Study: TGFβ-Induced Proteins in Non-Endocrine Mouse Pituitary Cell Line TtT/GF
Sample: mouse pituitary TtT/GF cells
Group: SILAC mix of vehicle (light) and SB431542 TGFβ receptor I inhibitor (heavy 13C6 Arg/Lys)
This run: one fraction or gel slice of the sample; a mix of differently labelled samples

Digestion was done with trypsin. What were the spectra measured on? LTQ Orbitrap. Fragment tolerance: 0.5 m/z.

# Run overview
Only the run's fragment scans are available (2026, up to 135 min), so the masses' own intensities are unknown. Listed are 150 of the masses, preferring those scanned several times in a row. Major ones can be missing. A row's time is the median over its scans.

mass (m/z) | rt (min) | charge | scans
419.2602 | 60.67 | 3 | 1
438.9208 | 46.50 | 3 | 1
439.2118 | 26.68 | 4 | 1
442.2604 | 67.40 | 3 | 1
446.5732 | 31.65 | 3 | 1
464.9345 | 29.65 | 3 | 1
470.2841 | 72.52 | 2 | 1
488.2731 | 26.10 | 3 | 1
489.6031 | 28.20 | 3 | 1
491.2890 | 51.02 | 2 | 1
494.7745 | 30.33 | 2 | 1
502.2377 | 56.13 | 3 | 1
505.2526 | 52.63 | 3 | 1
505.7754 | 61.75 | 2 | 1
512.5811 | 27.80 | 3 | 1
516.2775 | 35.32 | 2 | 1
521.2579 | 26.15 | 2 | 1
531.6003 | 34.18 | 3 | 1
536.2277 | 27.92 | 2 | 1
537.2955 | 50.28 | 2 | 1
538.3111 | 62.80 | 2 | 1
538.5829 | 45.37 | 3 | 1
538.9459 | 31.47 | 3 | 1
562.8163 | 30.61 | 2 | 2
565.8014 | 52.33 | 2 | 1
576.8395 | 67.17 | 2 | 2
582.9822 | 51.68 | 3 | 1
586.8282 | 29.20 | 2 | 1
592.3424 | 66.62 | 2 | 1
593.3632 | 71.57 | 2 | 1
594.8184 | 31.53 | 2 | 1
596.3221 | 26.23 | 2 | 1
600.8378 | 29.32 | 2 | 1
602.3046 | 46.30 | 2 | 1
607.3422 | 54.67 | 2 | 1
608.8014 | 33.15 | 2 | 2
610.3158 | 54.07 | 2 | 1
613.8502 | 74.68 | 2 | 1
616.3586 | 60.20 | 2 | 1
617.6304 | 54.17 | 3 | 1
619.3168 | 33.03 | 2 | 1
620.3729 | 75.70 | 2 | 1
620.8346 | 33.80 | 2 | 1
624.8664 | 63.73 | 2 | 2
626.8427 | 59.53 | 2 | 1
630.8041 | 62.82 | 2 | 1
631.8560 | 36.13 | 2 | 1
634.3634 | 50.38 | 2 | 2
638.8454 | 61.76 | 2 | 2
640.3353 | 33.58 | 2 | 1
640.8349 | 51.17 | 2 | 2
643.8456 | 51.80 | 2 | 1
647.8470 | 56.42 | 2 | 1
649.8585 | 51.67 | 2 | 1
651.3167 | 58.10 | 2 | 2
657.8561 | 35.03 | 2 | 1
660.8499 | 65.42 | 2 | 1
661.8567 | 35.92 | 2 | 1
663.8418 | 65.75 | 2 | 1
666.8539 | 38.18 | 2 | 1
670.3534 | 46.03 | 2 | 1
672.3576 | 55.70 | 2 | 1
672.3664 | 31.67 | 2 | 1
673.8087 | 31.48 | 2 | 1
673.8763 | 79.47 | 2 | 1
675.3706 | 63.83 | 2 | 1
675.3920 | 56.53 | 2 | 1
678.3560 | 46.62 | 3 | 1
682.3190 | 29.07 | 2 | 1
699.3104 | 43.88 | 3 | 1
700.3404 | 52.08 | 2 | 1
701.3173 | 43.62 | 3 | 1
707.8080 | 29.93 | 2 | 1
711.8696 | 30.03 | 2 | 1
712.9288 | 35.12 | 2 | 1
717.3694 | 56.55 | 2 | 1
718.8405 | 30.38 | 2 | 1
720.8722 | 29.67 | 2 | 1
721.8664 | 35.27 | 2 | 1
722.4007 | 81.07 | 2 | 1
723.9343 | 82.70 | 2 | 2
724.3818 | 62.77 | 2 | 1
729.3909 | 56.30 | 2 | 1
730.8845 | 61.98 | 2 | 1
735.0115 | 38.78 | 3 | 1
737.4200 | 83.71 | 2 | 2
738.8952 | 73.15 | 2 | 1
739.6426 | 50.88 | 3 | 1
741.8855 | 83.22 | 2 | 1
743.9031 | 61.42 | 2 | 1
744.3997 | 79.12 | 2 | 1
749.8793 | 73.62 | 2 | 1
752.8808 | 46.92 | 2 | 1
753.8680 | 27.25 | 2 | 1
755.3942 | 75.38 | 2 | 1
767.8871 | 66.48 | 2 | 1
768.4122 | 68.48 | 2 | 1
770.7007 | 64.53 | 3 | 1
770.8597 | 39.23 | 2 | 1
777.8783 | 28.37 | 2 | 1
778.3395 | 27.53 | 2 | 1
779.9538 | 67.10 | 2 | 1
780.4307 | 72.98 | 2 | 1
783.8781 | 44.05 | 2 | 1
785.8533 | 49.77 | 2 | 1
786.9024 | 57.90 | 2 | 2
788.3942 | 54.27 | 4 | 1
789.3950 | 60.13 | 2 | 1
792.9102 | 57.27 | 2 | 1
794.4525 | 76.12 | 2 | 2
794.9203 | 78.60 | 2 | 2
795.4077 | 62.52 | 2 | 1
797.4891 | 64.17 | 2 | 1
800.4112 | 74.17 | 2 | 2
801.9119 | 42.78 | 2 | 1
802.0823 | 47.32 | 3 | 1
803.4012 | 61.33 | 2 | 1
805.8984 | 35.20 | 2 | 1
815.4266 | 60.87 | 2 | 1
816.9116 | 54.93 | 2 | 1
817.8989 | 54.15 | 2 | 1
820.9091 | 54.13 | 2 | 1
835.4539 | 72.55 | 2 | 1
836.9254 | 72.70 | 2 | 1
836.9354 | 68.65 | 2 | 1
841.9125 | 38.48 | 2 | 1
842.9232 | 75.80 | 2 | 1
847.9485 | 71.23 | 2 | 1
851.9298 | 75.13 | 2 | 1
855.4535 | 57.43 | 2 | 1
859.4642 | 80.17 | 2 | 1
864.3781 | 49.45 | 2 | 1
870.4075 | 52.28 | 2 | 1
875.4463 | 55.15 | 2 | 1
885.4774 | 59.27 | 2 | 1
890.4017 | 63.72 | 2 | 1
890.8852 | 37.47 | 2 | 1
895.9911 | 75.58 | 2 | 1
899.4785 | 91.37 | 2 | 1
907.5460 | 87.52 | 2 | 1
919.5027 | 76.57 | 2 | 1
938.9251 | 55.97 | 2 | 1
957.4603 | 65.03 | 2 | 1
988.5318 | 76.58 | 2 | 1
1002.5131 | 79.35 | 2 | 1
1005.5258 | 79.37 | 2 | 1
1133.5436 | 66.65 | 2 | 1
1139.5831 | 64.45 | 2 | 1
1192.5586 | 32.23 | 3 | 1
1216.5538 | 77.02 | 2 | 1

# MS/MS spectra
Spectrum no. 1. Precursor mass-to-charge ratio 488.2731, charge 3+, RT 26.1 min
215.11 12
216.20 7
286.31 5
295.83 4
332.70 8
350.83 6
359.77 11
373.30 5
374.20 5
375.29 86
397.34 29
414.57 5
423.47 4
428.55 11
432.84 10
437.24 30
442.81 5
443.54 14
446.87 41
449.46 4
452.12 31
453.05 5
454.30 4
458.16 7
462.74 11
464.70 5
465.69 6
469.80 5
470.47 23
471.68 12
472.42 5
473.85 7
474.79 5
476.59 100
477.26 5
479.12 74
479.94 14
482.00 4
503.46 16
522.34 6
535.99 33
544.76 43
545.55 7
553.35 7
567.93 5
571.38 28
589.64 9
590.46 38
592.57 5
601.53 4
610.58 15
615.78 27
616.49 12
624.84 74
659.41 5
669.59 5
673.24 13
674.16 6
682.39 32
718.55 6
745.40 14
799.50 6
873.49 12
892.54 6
Best hit: VDAK[Label:13C(6)]PEVQSQPPR[Label:13C(6)]
Estimated confidence: 0.99
Matched peaks:
- b2, 215.11
- b3, 286.31
- y6 2+, 359.77
- b7 2+, 373.30
- y3, 375.29
- b8 2+, 437.24
- y8 2+, 473.85
- y4, 503.46
- y9 2+, 522.34
- b10-H2O 2+, 535.99
- b10 2+, 544.76
- y10 2+, 589.64
- y5, 590.46
- y11 2+, 624.84
- y12 2+, 682.39
- y6, 718.55
- b7, 745.40
- y7-H2O, 799.50
- b8, 873.49

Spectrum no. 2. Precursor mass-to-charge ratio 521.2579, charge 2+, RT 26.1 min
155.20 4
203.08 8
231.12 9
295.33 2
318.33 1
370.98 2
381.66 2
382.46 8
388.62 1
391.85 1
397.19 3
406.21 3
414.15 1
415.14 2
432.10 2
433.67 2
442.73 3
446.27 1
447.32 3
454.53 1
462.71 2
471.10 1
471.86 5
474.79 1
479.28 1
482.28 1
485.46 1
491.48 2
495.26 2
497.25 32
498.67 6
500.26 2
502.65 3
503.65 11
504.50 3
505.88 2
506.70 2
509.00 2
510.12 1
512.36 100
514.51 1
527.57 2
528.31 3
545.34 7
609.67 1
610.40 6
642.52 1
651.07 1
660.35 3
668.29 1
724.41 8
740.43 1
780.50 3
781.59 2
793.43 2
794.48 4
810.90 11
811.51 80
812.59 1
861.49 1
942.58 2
Best hit: VMSNLDSNR[Label:13C(6)]
Estimated confidence: 0.99
Matched peaks:
- a2, 203.08
- b2, 231.12
- y7-H2O 2+, 397.19
- y7 2+, 406.21
- b4-NH3, 415.14
- y8 2+, 471.86
- y4, 497.25
- precursor-H2O 2+, 512.36
- b5-NH3, 528.31
- b5, 545.34
- y5, 610.40
- b6, 660.35
- y6, 724.41
- y7-H2O, 793.43
- y7-NH3, 794.48
- y7, 811.51
- y7 M+1, 812.59
- y8, 942.58

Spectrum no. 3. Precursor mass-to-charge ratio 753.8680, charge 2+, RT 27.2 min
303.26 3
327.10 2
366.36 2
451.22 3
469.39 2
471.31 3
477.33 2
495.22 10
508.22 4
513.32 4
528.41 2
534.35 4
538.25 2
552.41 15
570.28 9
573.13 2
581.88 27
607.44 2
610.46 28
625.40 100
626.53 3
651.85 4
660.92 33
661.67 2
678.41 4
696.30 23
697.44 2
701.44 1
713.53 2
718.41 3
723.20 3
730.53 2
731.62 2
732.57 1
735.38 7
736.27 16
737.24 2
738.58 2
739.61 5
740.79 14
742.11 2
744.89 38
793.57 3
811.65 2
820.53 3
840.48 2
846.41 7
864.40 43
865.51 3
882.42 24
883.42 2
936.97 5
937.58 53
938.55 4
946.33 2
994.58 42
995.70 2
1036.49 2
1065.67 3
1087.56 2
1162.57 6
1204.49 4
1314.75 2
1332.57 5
Best hit: GETGPAGPSGAPGPAGAR
Estimated confidence: 0.99
Matched peaks:
- y3, 303.26
- y5, 471.31
- b6-H2O, 495.22
- b6, 513.32
- y6, 528.41
- b7-H2O, 552.41
- b7, 570.28
- y14 2+, 581.88
- y15 2+, 610.46
- y7, 625.40
- y7 M+1, 626.53
- y16 2+, 660.92
- y8-H2O, 678.41
- y8, 696.30
- y8 M+1, 697.44
- y9-H2O, 735.38
- b9-H2O, 736.27
- b9-H2O M+1, 737.24
- precursor-H2O 2+, 744.89
- y10, 840.48
- b11-H2O, 864.40
- b11-H2O M+1, 865.51
- b11, 882.42
- b11 M+1, 883.42
- y11, 937.58
- y11 M+1, 938.55
- y12, 994.58
- y12 M+1, 995.70
- b13, 1036.49
- y13, 1065.67
- y14, 1162.57
- b15, 1204.49
- b17-H2O, 1314.75
- b17, 1332.57

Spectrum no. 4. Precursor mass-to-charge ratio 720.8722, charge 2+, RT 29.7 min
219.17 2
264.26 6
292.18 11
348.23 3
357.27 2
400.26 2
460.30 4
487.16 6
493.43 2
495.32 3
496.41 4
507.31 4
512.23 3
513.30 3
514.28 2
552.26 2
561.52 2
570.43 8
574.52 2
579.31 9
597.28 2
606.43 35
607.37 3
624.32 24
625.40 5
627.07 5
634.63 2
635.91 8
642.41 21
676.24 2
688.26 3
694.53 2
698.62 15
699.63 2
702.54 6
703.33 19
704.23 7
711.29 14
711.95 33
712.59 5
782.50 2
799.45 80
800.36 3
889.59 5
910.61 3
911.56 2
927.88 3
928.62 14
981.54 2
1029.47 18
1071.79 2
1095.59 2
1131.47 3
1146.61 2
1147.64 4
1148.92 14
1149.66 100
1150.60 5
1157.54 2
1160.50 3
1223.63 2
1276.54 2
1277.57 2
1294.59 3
Best hit: GLLQTEPQNNQAK
Estimated confidence: 0.99
Matched peaks:
- y7 2+, 400.26
- y4, 460.30
- b5-H2O, 495.32
- b5-NH3, 496.41
- y5, 574.52
- y10 2+, 579.31
- b6-H2O, 624.32
- y11 2+, 635.91
- b6, 642.41
- y6, 702.54
- precursor-H2O 2+, 711.95
- y7, 799.45
- y7 M+1, 800.36
- y8-H2O, 910.61
- y8, 928.62
- b9, 981.54
- y9, 1029.47
- b10, 1095.59
- b11, 1223.63
- b12-H2O, 1276.54
- b12, 1294.59

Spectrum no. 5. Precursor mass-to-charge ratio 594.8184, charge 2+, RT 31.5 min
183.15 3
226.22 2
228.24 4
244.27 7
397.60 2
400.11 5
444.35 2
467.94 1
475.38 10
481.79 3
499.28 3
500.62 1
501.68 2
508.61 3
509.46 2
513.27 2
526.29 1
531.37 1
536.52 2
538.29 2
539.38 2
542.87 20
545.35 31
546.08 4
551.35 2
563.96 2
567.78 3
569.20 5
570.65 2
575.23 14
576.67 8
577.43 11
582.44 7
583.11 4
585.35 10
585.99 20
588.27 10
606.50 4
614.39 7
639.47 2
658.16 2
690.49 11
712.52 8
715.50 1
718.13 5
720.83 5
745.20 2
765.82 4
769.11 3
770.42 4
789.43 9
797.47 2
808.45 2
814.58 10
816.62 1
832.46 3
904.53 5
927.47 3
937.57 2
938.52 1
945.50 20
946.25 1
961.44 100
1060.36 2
Best hit: VKGDVDMSLPK
Estimated confidence: 0.99
Matched peaks:
- y2-H2O, 226.22
- b2, 228.24
- y2, 244.27
- y4, 444.35
- b5, 499.28
- y10 2+, 545.35
- y5, 575.23
- precursor-H2O 2+, 585.99
- b6, 614.39
- y6, 690.49
- y7, 789.43
- b8, 832.46
- y8, 904.53
- b9-H2O, 927.47
- b9, 945.50
- y9, 961.44

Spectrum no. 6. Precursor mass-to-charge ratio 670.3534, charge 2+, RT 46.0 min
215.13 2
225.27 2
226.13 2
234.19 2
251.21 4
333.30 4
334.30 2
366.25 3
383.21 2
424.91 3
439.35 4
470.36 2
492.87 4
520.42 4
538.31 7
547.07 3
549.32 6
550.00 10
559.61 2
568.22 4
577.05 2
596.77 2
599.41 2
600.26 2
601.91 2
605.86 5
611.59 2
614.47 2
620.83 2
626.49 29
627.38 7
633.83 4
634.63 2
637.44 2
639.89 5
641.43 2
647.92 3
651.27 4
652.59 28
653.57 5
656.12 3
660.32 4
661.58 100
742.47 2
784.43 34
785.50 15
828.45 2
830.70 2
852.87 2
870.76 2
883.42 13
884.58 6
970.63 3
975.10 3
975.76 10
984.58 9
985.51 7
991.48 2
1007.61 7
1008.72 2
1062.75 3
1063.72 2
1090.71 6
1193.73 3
Best hit: ELLTVGQEHWK
Estimated confidence: 0.99
Matched peaks:
- b2-H2O, 225.27
- y2, 333.30
- b4-H2O, 439.35
- y3, 470.36
- y8 2+, 492.87
- b5-H2O, 538.31
- y9 2+, 549.32
- y4, 599.41
- y10 2+, 605.86
- precursor-H2O 2+, 661.58
- y6, 784.43
- y6 M+1, 785.50
- y7, 883.42
- y7 M+1, 884.58
- y8, 984.58
- y8 M+1, 985.51
- b9, 1007.61
- b9 M+1, 1008.72

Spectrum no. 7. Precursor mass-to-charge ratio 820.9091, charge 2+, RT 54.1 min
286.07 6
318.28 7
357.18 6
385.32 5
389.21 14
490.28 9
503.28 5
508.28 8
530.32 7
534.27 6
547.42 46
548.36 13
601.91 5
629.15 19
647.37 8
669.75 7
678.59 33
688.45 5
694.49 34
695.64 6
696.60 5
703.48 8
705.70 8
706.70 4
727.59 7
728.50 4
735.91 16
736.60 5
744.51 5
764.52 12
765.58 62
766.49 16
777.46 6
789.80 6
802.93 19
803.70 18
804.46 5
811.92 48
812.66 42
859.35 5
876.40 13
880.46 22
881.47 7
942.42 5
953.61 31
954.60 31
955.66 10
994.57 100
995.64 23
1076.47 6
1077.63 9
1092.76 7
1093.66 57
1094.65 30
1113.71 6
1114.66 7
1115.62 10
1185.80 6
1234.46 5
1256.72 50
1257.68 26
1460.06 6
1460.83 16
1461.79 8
Best hit: LGDVYVNDAFGTAHR[Label:13C(6)]
Estimated confidence: 0.99
Matched peaks:
- y2, 318.28
- b4, 385.32
- y3, 389.21
- y4, 490.28
- b5-H2O, 530.32
- y5, 547.42
- b5, 548.36
- y11 2+, 629.15
- b6, 647.37
- y12 2+, 678.59
- y6, 694.49
- y6 M+1, 695.64
- y13 2+, 735.91
- b7-NH3, 744.51
- y14 2+, 764.52
- y7, 765.58
- y7 M+1, 766.49
- precursor-H2O 2+, 811.92
- b8, 876.40
- y8, 880.46
- y8 M+1, 881.47
- y9, 994.57
- y9 M+1, 995.64
- b10-NH3, 1077.63
- y10, 1093.66
- b10, 1094.65
- y11, 1256.72
- y11 M+1, 1257.68
- b14, 1460.83
- b14 M+1, 1461.79

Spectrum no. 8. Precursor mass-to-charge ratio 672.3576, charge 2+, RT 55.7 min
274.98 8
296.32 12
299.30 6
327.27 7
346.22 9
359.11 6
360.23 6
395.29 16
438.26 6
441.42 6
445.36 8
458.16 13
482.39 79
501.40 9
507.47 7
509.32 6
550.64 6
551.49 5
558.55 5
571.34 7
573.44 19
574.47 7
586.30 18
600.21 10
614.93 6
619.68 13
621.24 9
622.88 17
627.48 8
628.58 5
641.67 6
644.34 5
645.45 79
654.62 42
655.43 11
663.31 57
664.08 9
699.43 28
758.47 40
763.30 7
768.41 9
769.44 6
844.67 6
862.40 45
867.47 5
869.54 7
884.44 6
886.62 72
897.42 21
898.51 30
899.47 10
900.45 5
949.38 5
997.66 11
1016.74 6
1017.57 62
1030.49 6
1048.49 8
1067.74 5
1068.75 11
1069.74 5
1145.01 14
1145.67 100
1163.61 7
Best hit: VVGAMQLYSVDR[Label:13C(6)]
Estimated confidence: 0.99
Matched peaks:
- y2, 296.32
- a4, 299.30
- b4, 327.27
- y3, 395.29
- b5, 458.16
- y4, 482.39
- y8 2+, 509.32
- y10 2+, 573.44
- b6, 586.30
- y11 2+, 622.88
- y5-H2O, 627.48
- y5, 645.45
- precursor-H2O 2+, 663.31
- b7, 699.43
- y6, 758.47
- b8, 862.40
- y7-NH3, 869.54
- y7, 886.62
- b9, 949.38
- y8, 1017.57
- b10-H2O, 1030.49
- b10, 1048.49
- y10, 1145.67
- b11, 1163.61

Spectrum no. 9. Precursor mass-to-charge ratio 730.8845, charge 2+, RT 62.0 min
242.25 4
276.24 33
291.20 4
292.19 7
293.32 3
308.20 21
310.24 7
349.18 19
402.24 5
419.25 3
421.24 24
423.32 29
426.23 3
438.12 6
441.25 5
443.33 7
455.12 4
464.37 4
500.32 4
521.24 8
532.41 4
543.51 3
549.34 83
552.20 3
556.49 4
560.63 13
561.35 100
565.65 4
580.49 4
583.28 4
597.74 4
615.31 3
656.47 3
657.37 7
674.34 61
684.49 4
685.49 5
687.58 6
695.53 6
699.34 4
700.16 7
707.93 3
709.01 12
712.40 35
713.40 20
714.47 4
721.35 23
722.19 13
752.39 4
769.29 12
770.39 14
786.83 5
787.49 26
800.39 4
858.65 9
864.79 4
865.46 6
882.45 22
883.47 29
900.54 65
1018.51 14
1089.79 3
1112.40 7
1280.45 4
Best hit: GLSNAC[Carbamidomethyl]ALLPDPAR[Label:13C(6)]
Estimated confidence: 0.99
Matched peaks:
- y3, 349.18
- b5-NH3, 426.23
- b5, 443.33
- y4, 464.37
- y5, 561.35
- y6 or b7, 674.34
- b8-H2O, 769.29
- b8-NH3 or y7-NH3, 770.39
- y7 or b8, 787.49
- y8, 858.65
- b9-H2O, 882.45
- b9-NH3, 883.47
- b9, 900.54
- y9, 1018.51
- y10, 1089.79
- b11, 1112.40

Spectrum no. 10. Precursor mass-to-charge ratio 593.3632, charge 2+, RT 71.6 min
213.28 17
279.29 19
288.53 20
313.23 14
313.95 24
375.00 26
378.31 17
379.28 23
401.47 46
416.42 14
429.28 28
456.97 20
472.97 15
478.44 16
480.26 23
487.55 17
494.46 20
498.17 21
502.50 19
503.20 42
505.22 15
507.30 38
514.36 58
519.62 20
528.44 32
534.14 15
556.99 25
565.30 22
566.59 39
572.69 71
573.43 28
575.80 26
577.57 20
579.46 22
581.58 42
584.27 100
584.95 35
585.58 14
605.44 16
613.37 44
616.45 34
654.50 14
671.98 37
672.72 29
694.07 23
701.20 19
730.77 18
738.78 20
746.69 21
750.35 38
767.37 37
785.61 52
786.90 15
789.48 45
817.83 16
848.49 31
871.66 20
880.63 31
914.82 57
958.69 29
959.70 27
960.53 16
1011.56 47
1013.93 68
Best hit: TAVETAVLLLR
Estimated confidence: 0.99
Matched peaks:
- y2, 288.53
- y3 or b4, 401.47
- b5, 502.50
- y4, 514.36
- b6, 573.43
- precursor-H2O 2+, 584.27
- y5, 613.37
- b7-H2O, 654.50
- y7 or b8, 785.61
- b9-H2O, 880.63
- y8, 914.82
- b10, 1011.56
- y9, 1013.93

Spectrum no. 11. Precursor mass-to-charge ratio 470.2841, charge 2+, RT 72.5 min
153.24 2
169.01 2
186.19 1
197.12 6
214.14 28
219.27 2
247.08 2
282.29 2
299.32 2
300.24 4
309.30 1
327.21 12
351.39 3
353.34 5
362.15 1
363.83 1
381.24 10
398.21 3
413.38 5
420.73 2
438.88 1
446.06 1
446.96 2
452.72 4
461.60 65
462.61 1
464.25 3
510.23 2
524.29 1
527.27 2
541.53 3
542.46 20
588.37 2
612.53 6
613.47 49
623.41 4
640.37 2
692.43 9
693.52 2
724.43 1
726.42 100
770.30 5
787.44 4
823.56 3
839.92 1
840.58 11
Best hit: VNLAELFK[Label:13C(6)]
Estimated confidence: 0.99
Matched peaks:
- b2-NH3, 197.12
- b2, 214.14
- y2, 300.24
- b3, 327.21
- b4-NH3, 381.24
- b4, 398.21
- y3, 413.38
- precursor-H2O 2+, 461.60
- y4, 542.46
- y5, 613.47
- b6-NH3, 623.41
- y6, 726.42
- b7-NH3, 770.30
- b7, 787.44
- y7-NH3, 823.56
- y7, 840.58

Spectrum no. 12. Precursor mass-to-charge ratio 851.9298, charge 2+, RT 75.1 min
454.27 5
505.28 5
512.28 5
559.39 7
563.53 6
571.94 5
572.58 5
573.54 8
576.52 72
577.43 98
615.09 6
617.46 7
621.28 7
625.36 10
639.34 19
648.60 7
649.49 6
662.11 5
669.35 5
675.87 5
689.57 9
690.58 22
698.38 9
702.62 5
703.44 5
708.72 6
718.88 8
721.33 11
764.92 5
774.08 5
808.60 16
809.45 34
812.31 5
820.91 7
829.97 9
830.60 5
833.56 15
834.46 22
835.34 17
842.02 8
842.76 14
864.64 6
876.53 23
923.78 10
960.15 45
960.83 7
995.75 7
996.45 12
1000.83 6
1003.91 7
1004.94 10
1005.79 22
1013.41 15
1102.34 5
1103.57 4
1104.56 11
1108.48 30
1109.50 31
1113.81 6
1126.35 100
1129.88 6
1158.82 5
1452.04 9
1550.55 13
Best hit: NSSYFVEWIPNNVK[Label:13C(6)]
Estimated confidence: 0.99
Matched peaks:
- y5-H2O, 559.39
- y5, 577.43
- y6, 690.58
- b6, 698.38
- b7-H2O, 809.45
- precursor-H2O 2+, 842.76
- y7, 876.53
- b8-NH3, 996.45
- y8, 1005.79
- b8, 1013.41
- y9, 1104.56
- b9-H2O, 1108.48
- b9-NH3, 1109.50
- b9, 1126.35
- b13, 1550.55

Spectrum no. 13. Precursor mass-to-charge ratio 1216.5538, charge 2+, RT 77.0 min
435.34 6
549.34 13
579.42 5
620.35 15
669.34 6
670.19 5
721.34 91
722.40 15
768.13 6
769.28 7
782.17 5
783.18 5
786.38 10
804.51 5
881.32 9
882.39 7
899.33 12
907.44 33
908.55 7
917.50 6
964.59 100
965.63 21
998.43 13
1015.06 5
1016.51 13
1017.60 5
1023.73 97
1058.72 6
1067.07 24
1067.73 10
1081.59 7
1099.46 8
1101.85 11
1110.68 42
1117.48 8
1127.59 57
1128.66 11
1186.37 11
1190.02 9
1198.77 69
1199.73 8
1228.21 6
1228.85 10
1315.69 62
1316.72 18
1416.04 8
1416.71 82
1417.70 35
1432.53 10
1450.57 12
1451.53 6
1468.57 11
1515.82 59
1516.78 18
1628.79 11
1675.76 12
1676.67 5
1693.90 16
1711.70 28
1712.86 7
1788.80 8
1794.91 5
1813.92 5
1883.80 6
Best hit: LVSSPC[Carbamidomethyl]C[Carbamidomethyl]IVTSTYGWTANMER
Estimated confidence: 0.99
Matched peaks:
- y3, 435.34
- y4, 549.34
- y5, 620.35
- y6, 721.34
- y6 M+1, 722.40
- b7-H2O, 786.38
- b7, 804.51
- y7, 907.44
- y7 M+1, 908.55
- b8, 917.50
- y8, 964.59
- y8 M+1, 965.63
- b9-H2O, 998.43
- b9, 1016.51
- b9 M+1, 1017.60
- y17 2+, 1023.73
- y18 2+, 1067.07
- y19 2+, 1110.68
- b10, 1117.48
- y9, 1127.59
- y9 M+1, 1128.66
- y11, 1315.69
- y11 M+1, 1316.72
- y12, 1416.71
- y12 M+1, 1417.70
- y13, 1515.82
- y13 M+1, 1516.78
- y14, 1628.79
- b15-H2O, 1693.90
- y15, 1788.80
- b16-H2O, 1794.91

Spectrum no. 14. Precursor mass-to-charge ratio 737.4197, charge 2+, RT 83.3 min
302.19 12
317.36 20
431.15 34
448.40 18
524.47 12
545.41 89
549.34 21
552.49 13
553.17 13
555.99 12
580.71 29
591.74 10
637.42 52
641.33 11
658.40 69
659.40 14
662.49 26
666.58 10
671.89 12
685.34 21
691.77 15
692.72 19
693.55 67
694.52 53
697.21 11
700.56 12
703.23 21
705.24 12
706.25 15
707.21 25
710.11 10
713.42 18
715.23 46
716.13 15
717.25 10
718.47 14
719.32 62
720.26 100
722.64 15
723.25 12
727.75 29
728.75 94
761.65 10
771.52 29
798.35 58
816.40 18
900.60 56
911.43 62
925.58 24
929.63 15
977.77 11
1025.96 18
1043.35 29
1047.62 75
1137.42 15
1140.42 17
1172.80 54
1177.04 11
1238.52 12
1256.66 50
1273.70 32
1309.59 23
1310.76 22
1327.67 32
Best hit: TVLIM[Oxidation]ELINNVAK
Estimated confidence: 0.99
Matched peaks:
- y3, 317.36
- y4, 431.15
- y9 2+, 524.47
- y5, 545.41
- y11 2+, 637.42
- y6-NH3, 641.33
- y6, 658.40
- y6 M+1, 659.40
- b6-H2O, 685.34
- b6, 703.23
- precursor-H2O 2+, 728.75
- y7, 771.52
- b7-H2O, 798.35
- b7, 816.40
- y8, 900.60
- b8-H2O, 911.43
- b8, 929.63
- y9, 1047.62
- b11, 1256.66
- y11, 1273.70
- b12-H2O, 1309.59
- b12-H2O M+1, 1310.76
- b12, 1327.67

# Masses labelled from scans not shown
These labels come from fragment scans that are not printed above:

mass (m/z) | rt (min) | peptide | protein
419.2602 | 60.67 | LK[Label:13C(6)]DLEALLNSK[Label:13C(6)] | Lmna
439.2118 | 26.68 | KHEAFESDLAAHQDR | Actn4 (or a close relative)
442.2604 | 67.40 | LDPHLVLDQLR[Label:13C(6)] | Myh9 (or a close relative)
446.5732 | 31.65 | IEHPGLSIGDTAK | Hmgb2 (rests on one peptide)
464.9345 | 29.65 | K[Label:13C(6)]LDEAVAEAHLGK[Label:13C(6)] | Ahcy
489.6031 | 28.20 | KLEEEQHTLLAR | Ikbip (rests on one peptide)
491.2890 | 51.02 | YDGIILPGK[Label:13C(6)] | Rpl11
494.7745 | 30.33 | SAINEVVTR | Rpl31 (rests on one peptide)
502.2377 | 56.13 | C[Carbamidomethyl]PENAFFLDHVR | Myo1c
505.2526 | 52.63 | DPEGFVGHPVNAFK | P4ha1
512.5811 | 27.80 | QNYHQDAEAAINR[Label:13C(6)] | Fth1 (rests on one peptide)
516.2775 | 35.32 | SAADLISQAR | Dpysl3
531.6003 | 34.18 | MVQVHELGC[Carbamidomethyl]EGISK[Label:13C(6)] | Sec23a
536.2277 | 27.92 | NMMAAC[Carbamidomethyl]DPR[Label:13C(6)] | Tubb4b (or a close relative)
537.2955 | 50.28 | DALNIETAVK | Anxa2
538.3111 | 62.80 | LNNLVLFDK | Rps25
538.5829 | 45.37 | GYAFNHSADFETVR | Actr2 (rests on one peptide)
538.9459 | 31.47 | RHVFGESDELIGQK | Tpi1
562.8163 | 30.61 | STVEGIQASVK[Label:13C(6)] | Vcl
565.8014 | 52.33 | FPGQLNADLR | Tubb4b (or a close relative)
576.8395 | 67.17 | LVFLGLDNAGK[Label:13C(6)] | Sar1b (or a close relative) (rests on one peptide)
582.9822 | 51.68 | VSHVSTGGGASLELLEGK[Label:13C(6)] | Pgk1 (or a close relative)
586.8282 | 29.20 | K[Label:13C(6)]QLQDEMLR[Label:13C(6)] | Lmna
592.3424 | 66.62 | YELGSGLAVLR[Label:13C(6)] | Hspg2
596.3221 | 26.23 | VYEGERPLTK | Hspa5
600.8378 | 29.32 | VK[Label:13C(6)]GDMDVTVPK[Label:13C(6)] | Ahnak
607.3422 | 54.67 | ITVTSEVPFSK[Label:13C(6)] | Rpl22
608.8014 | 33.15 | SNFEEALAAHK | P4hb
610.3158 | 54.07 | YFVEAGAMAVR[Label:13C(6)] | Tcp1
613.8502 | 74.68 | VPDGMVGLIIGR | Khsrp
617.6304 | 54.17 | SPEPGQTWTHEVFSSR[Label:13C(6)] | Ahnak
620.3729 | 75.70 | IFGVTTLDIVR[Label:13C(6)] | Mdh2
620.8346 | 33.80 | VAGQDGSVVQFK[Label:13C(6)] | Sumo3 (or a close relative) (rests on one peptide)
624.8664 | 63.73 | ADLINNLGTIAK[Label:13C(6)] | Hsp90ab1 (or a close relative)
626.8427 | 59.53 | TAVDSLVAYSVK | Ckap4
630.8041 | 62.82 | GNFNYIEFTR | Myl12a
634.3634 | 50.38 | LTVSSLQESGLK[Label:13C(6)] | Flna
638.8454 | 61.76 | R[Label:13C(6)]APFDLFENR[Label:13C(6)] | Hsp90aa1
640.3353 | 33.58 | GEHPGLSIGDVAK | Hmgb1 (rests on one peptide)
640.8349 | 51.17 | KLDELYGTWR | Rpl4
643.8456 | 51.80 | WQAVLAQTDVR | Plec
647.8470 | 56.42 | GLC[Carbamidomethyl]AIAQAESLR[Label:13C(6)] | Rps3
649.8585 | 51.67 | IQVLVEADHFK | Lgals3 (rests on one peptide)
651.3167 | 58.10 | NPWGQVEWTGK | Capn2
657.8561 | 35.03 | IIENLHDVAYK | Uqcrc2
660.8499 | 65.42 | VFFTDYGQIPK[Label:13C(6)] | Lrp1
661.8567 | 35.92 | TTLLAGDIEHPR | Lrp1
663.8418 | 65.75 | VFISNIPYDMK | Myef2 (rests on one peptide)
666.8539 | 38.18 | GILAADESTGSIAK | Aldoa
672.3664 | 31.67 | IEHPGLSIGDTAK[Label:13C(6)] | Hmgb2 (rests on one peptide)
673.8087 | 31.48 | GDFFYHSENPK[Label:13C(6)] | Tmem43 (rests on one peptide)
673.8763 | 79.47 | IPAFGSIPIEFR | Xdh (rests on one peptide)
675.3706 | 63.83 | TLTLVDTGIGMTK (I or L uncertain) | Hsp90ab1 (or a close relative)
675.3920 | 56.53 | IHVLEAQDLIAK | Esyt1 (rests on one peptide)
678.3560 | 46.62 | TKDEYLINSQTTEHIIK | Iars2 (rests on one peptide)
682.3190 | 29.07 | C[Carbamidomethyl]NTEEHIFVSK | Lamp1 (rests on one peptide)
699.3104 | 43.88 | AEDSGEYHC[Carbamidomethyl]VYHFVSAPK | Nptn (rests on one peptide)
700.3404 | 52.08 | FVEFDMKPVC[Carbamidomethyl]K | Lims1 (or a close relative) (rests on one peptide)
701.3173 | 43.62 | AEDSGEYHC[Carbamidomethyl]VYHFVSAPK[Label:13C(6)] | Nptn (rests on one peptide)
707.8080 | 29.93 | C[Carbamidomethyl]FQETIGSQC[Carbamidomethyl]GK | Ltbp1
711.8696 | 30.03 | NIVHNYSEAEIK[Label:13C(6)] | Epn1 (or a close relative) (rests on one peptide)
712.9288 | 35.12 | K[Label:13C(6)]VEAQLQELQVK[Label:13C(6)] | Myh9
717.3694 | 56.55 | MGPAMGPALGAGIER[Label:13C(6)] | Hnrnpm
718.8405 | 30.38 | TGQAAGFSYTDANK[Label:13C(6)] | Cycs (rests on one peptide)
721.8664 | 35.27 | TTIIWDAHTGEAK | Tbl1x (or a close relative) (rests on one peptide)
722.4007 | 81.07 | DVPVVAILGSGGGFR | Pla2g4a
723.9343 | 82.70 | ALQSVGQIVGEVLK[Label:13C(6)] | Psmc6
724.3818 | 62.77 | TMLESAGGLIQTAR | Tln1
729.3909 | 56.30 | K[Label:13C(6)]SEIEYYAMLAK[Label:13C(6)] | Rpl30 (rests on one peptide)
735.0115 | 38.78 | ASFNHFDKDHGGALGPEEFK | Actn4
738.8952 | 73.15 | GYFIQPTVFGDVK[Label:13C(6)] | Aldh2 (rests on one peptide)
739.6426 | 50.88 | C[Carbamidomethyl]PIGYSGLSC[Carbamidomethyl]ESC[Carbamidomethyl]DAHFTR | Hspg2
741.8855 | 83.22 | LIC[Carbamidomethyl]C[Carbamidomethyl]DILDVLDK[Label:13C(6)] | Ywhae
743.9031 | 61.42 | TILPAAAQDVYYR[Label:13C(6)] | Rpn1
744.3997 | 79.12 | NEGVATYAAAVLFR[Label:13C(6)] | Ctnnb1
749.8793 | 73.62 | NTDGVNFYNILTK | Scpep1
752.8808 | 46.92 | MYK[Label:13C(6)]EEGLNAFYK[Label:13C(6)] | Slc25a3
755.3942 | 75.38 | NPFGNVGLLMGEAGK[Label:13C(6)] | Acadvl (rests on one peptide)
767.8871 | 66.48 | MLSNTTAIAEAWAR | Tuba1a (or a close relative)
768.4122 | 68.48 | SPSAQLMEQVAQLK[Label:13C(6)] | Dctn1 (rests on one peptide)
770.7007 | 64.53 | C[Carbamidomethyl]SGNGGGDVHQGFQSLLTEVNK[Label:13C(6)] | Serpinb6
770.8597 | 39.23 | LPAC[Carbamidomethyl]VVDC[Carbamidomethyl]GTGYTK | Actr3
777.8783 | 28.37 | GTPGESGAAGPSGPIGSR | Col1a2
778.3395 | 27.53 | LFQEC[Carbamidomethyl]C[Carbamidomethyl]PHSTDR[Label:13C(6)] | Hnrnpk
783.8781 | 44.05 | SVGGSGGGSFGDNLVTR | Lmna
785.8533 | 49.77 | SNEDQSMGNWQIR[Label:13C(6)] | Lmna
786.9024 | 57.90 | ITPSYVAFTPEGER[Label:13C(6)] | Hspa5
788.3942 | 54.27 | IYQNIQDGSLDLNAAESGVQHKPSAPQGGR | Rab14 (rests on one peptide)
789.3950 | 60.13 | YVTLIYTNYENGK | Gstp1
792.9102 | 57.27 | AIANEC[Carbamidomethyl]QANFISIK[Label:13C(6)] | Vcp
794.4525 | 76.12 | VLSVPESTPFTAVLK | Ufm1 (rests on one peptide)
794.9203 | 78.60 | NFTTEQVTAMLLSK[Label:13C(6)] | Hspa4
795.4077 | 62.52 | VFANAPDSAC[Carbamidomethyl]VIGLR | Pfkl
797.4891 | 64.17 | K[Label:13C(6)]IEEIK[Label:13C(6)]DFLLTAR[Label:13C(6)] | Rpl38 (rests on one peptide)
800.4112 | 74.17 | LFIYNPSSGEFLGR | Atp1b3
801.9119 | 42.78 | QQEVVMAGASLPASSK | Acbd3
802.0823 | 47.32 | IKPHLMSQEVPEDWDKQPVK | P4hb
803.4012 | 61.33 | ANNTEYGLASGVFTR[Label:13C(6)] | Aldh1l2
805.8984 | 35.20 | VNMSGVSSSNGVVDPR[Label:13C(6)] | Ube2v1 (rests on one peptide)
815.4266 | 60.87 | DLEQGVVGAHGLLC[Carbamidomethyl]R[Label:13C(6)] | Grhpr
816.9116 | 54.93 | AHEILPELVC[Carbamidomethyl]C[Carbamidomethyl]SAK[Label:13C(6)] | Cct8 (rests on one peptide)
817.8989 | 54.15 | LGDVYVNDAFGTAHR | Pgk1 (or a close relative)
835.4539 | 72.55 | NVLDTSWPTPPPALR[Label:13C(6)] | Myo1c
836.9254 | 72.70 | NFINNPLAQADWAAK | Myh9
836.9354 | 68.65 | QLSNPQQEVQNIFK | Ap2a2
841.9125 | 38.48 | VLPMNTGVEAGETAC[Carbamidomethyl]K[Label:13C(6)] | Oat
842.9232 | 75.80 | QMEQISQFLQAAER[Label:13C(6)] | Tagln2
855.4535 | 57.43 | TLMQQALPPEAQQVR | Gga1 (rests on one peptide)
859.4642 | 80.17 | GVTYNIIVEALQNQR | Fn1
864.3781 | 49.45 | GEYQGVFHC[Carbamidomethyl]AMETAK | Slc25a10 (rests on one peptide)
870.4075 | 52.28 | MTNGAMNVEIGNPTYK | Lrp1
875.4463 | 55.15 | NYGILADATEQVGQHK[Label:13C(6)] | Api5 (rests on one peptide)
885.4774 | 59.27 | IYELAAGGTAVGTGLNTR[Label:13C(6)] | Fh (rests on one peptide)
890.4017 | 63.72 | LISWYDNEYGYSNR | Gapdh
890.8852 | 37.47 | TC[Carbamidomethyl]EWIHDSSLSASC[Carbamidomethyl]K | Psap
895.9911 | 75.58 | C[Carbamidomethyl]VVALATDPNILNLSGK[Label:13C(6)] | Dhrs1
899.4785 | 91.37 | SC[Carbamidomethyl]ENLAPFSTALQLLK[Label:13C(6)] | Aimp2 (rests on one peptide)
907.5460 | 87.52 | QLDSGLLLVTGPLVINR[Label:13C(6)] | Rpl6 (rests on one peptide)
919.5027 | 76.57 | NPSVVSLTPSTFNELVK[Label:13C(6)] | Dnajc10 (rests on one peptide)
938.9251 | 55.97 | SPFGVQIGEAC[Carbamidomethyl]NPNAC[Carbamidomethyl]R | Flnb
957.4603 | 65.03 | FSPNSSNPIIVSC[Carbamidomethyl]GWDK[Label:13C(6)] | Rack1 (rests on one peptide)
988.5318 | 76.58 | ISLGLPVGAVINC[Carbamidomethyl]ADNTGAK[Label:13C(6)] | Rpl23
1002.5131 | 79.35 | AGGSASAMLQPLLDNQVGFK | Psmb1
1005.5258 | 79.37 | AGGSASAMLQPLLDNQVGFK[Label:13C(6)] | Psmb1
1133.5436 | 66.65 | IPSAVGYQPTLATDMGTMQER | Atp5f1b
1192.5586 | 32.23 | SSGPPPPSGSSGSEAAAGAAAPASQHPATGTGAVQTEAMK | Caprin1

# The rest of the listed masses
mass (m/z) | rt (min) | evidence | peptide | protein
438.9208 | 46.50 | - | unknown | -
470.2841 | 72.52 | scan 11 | VNLAELFK[Label:13C(6)] | Prdx5
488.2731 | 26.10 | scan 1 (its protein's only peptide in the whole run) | VDAK[Label:13C(6)]PEVQSQPPR[Label:13C(6)] | G3bp2 (rests on one peptide)
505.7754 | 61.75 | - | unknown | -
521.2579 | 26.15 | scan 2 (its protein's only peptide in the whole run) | VMSNLDSNR[Label:13C(6)] | S100a4 (rests on one peptide)
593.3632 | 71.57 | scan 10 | TAVETAVLLLR | Cct3
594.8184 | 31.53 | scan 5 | VKGDVDMSLPK | Ahnak
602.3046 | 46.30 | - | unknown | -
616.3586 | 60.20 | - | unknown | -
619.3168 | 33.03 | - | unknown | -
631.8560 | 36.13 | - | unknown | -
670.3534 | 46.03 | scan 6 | ELLTVGQEHWK | Snx9
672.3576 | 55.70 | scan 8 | VVGAMQLYSVDR[Label:13C(6)] | Cltc
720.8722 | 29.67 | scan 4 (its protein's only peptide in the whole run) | GLLQTEPQNNQAK | Fis1 (rests on one peptide)
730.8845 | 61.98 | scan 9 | GLSNAC[Carbamidomethyl]ALLPDPAR[Label:13C(6)] | Psap
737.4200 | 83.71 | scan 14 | TVLIM[Oxidation]ELINNVAK | Atp5f1b
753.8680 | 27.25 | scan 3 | GETGPAGPSGAPGPAGAR | Col3a1
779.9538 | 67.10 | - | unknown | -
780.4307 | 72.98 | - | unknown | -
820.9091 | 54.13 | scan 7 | LGDVYVNDAFGTAHR[Label:13C(6)] | Pgk1 (or a close relative)
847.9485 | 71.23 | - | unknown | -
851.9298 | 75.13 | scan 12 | NSSYFVEWIPNNVK[Label:13C(6)] | Tubb4b (or a close relative)
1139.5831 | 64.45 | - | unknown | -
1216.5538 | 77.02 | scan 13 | LVSSPC[Carbamidomethyl]C[Carbamidomethyl]IVTSTYGWTANMER | Hsp90ab1

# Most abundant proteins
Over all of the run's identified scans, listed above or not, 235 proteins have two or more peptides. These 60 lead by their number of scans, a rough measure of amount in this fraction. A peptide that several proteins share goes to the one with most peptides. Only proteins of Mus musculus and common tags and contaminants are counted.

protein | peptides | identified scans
Plectin (Plec, Q9QXS1) | 29 | 43
AHNAK nucleoprotein (Ahnak, E9Q616) | 16 | 29
Histone H4 (H4c1, P62806) | 3 | 25
Filamin-A (Flna, Q8BTM8) | 15 | 22
Prelamin-A/C (Lmna, P48678) | 10 | 20
Filamin-B (Flnb, Q80X90) | 13 | 19
Fibronectin (Fn1, P11276) | 14 | 18
Prolow-density lipoprotein receptor-related protein 1 (Lrp1, Q91ZX7) | 11 | 18
Talin-1 (Tln1, P26039) | 10 | 17
Phosphoglycerate kinase 1 (Pgk1, P09411) | 8 | 16
Protein disulfide-isomerase (P4hb, P09103) | 6 | 16
Vimentin (Vim, P20152) | 10 | 14
Collagen alpha-2(I) chain (Col1a2, Q01149) | 10 | 14
Alpha-actinin-4 (Actn4, P57780) | 8 | 14
Alpha-enolase (Eno1, P17182) | 6 | 14
ATP synthase F(1) complex catalytic subunit beta, mitochondrial (Atp5f1b, P56480) | 6 | 14
Clathrin heavy chain 1 (Cltc, Q68FD5) | 9 | 13
Vinculin (Vcl, Q64727) | 8 | 13
Stress-70 protein, mitochondrial (Hspa9, P38647) | 8 | 12
Heat shock cognate 71 kDa protein (Hspa8, P63017) | 7 | 12
Cytoplasmic dynein 1 heavy chain 1 (Dync1h1, Q9JHU4) | 7 | 10
Heat shock protein HSP 90-beta (Hsp90ab1, P11499) | 7 | 10
Tubulin alpha-1A chain (Tuba1a, P68369) (or a close relative) | 7 | 10
Endoplasmic reticulum chaperone BiP (Hspa5, P20029) | 7 | 10
Spectrin alpha chain, non-erythrocytic 1 (Sptan1, P16546) | 5 | 10
Myosin-9 (Myh9, Q8VDD5) | 7 | 9
Large ribosomal subunit protein eL8 (Rpl7a, P12970) | 5 | 9
Collagen alpha-1(I) chain (Col1a1, P11087) | 5 | 9
Valine--tRNA ligase (Vars1, Q9Z1Q9) | 6 | 8
Elongation factor 1-delta (Eef1d, P57776) | 5 | 8
Moesin (Msn, P26041) | 5 | 8
Unconventional myosin-Ic (Myo1c, Q9WTI7) | 5 | 8
Aconitate hydratase, mitochondrial (Aco2, Q99KI0) | 5 | 8
Serpin H1 (Serpinh1, P19324) | 5 | 8
Cytochrome b-c1 complex subunit 2, mitochondrial (Uqcrc2, Q9DB77) | 5 | 8
Elongation factor 2 (Eef2, P58252) | 4 | 8
Tubulin beta-4B chain (Tubb4b, P68372) (or a close relative) | 6 | 7
Filamin-C (Flnc, Q8VHX6) | 6 | 7
Annexin A2 (Anxa2, P07356) | 6 | 7
Fructose-bisphosphate aldolase A (Aldoa, P05064) | 5 | 7
Actin, cytoplasmic 2 (Actg1, P63260) (or a close relative) | 4 | 7
Large ribosomal subunit protein uL4 (Rpl4, Q9D8E6) | 4 | 7
Probable ATP-dependent RNA helicase DDX5 (Ddx5, Q61656) | 4 | 7
Endoplasmin (Hsp90b1, P08113) | 4 | 7
Heterogeneous nuclear ribonucleoprotein M (Hnrnpm, Q9D0E1) | 5 | 6
Basement membrane-specific heparan sulfate proteoglycan core protein (Hspg2, Q05793) | 5 | 6
Importin-5 (Ipo5, Q8BKC5) | 4 | 6
Cytoskeleton-associated protein 4 (Ckap4, Q8BMK4) | 4 | 6
Annexin A1 (Anxa1, P10107) | 4 | 6
Triosephosphate isomerase (Tpi1, P17751) | 4 | 6
AP-2 complex subunit beta (Ap2b1, Q9DBG3) | 4 | 6
Tubulin beta-2A chain (Tubb2a, Q7TMM9) | 3 | 6
Glutamate dehydrogenase 1, mitochondrial (Glud1, P26443) | 3 | 6
Fatty acid synthase (Fasn, P19096) | 3 | 6
Small ribosomal subunit protein uS5 (Rps2, P25444) | 3 | 6
Fibrillin-1 (Fbn1, Q61554) | 5 | 5
Cold shock domain-containing protein E1 (Csde1, Q91W50) | 4 | 5
ATP-dependent 6-phosphofructokinase, liver type (Pfkl, P12382) | 4 | 5
Nucleolin (Ncl, P09405) | 4 | 5
Serpin B6 (Serpinb6, Q60854) | 4 | 5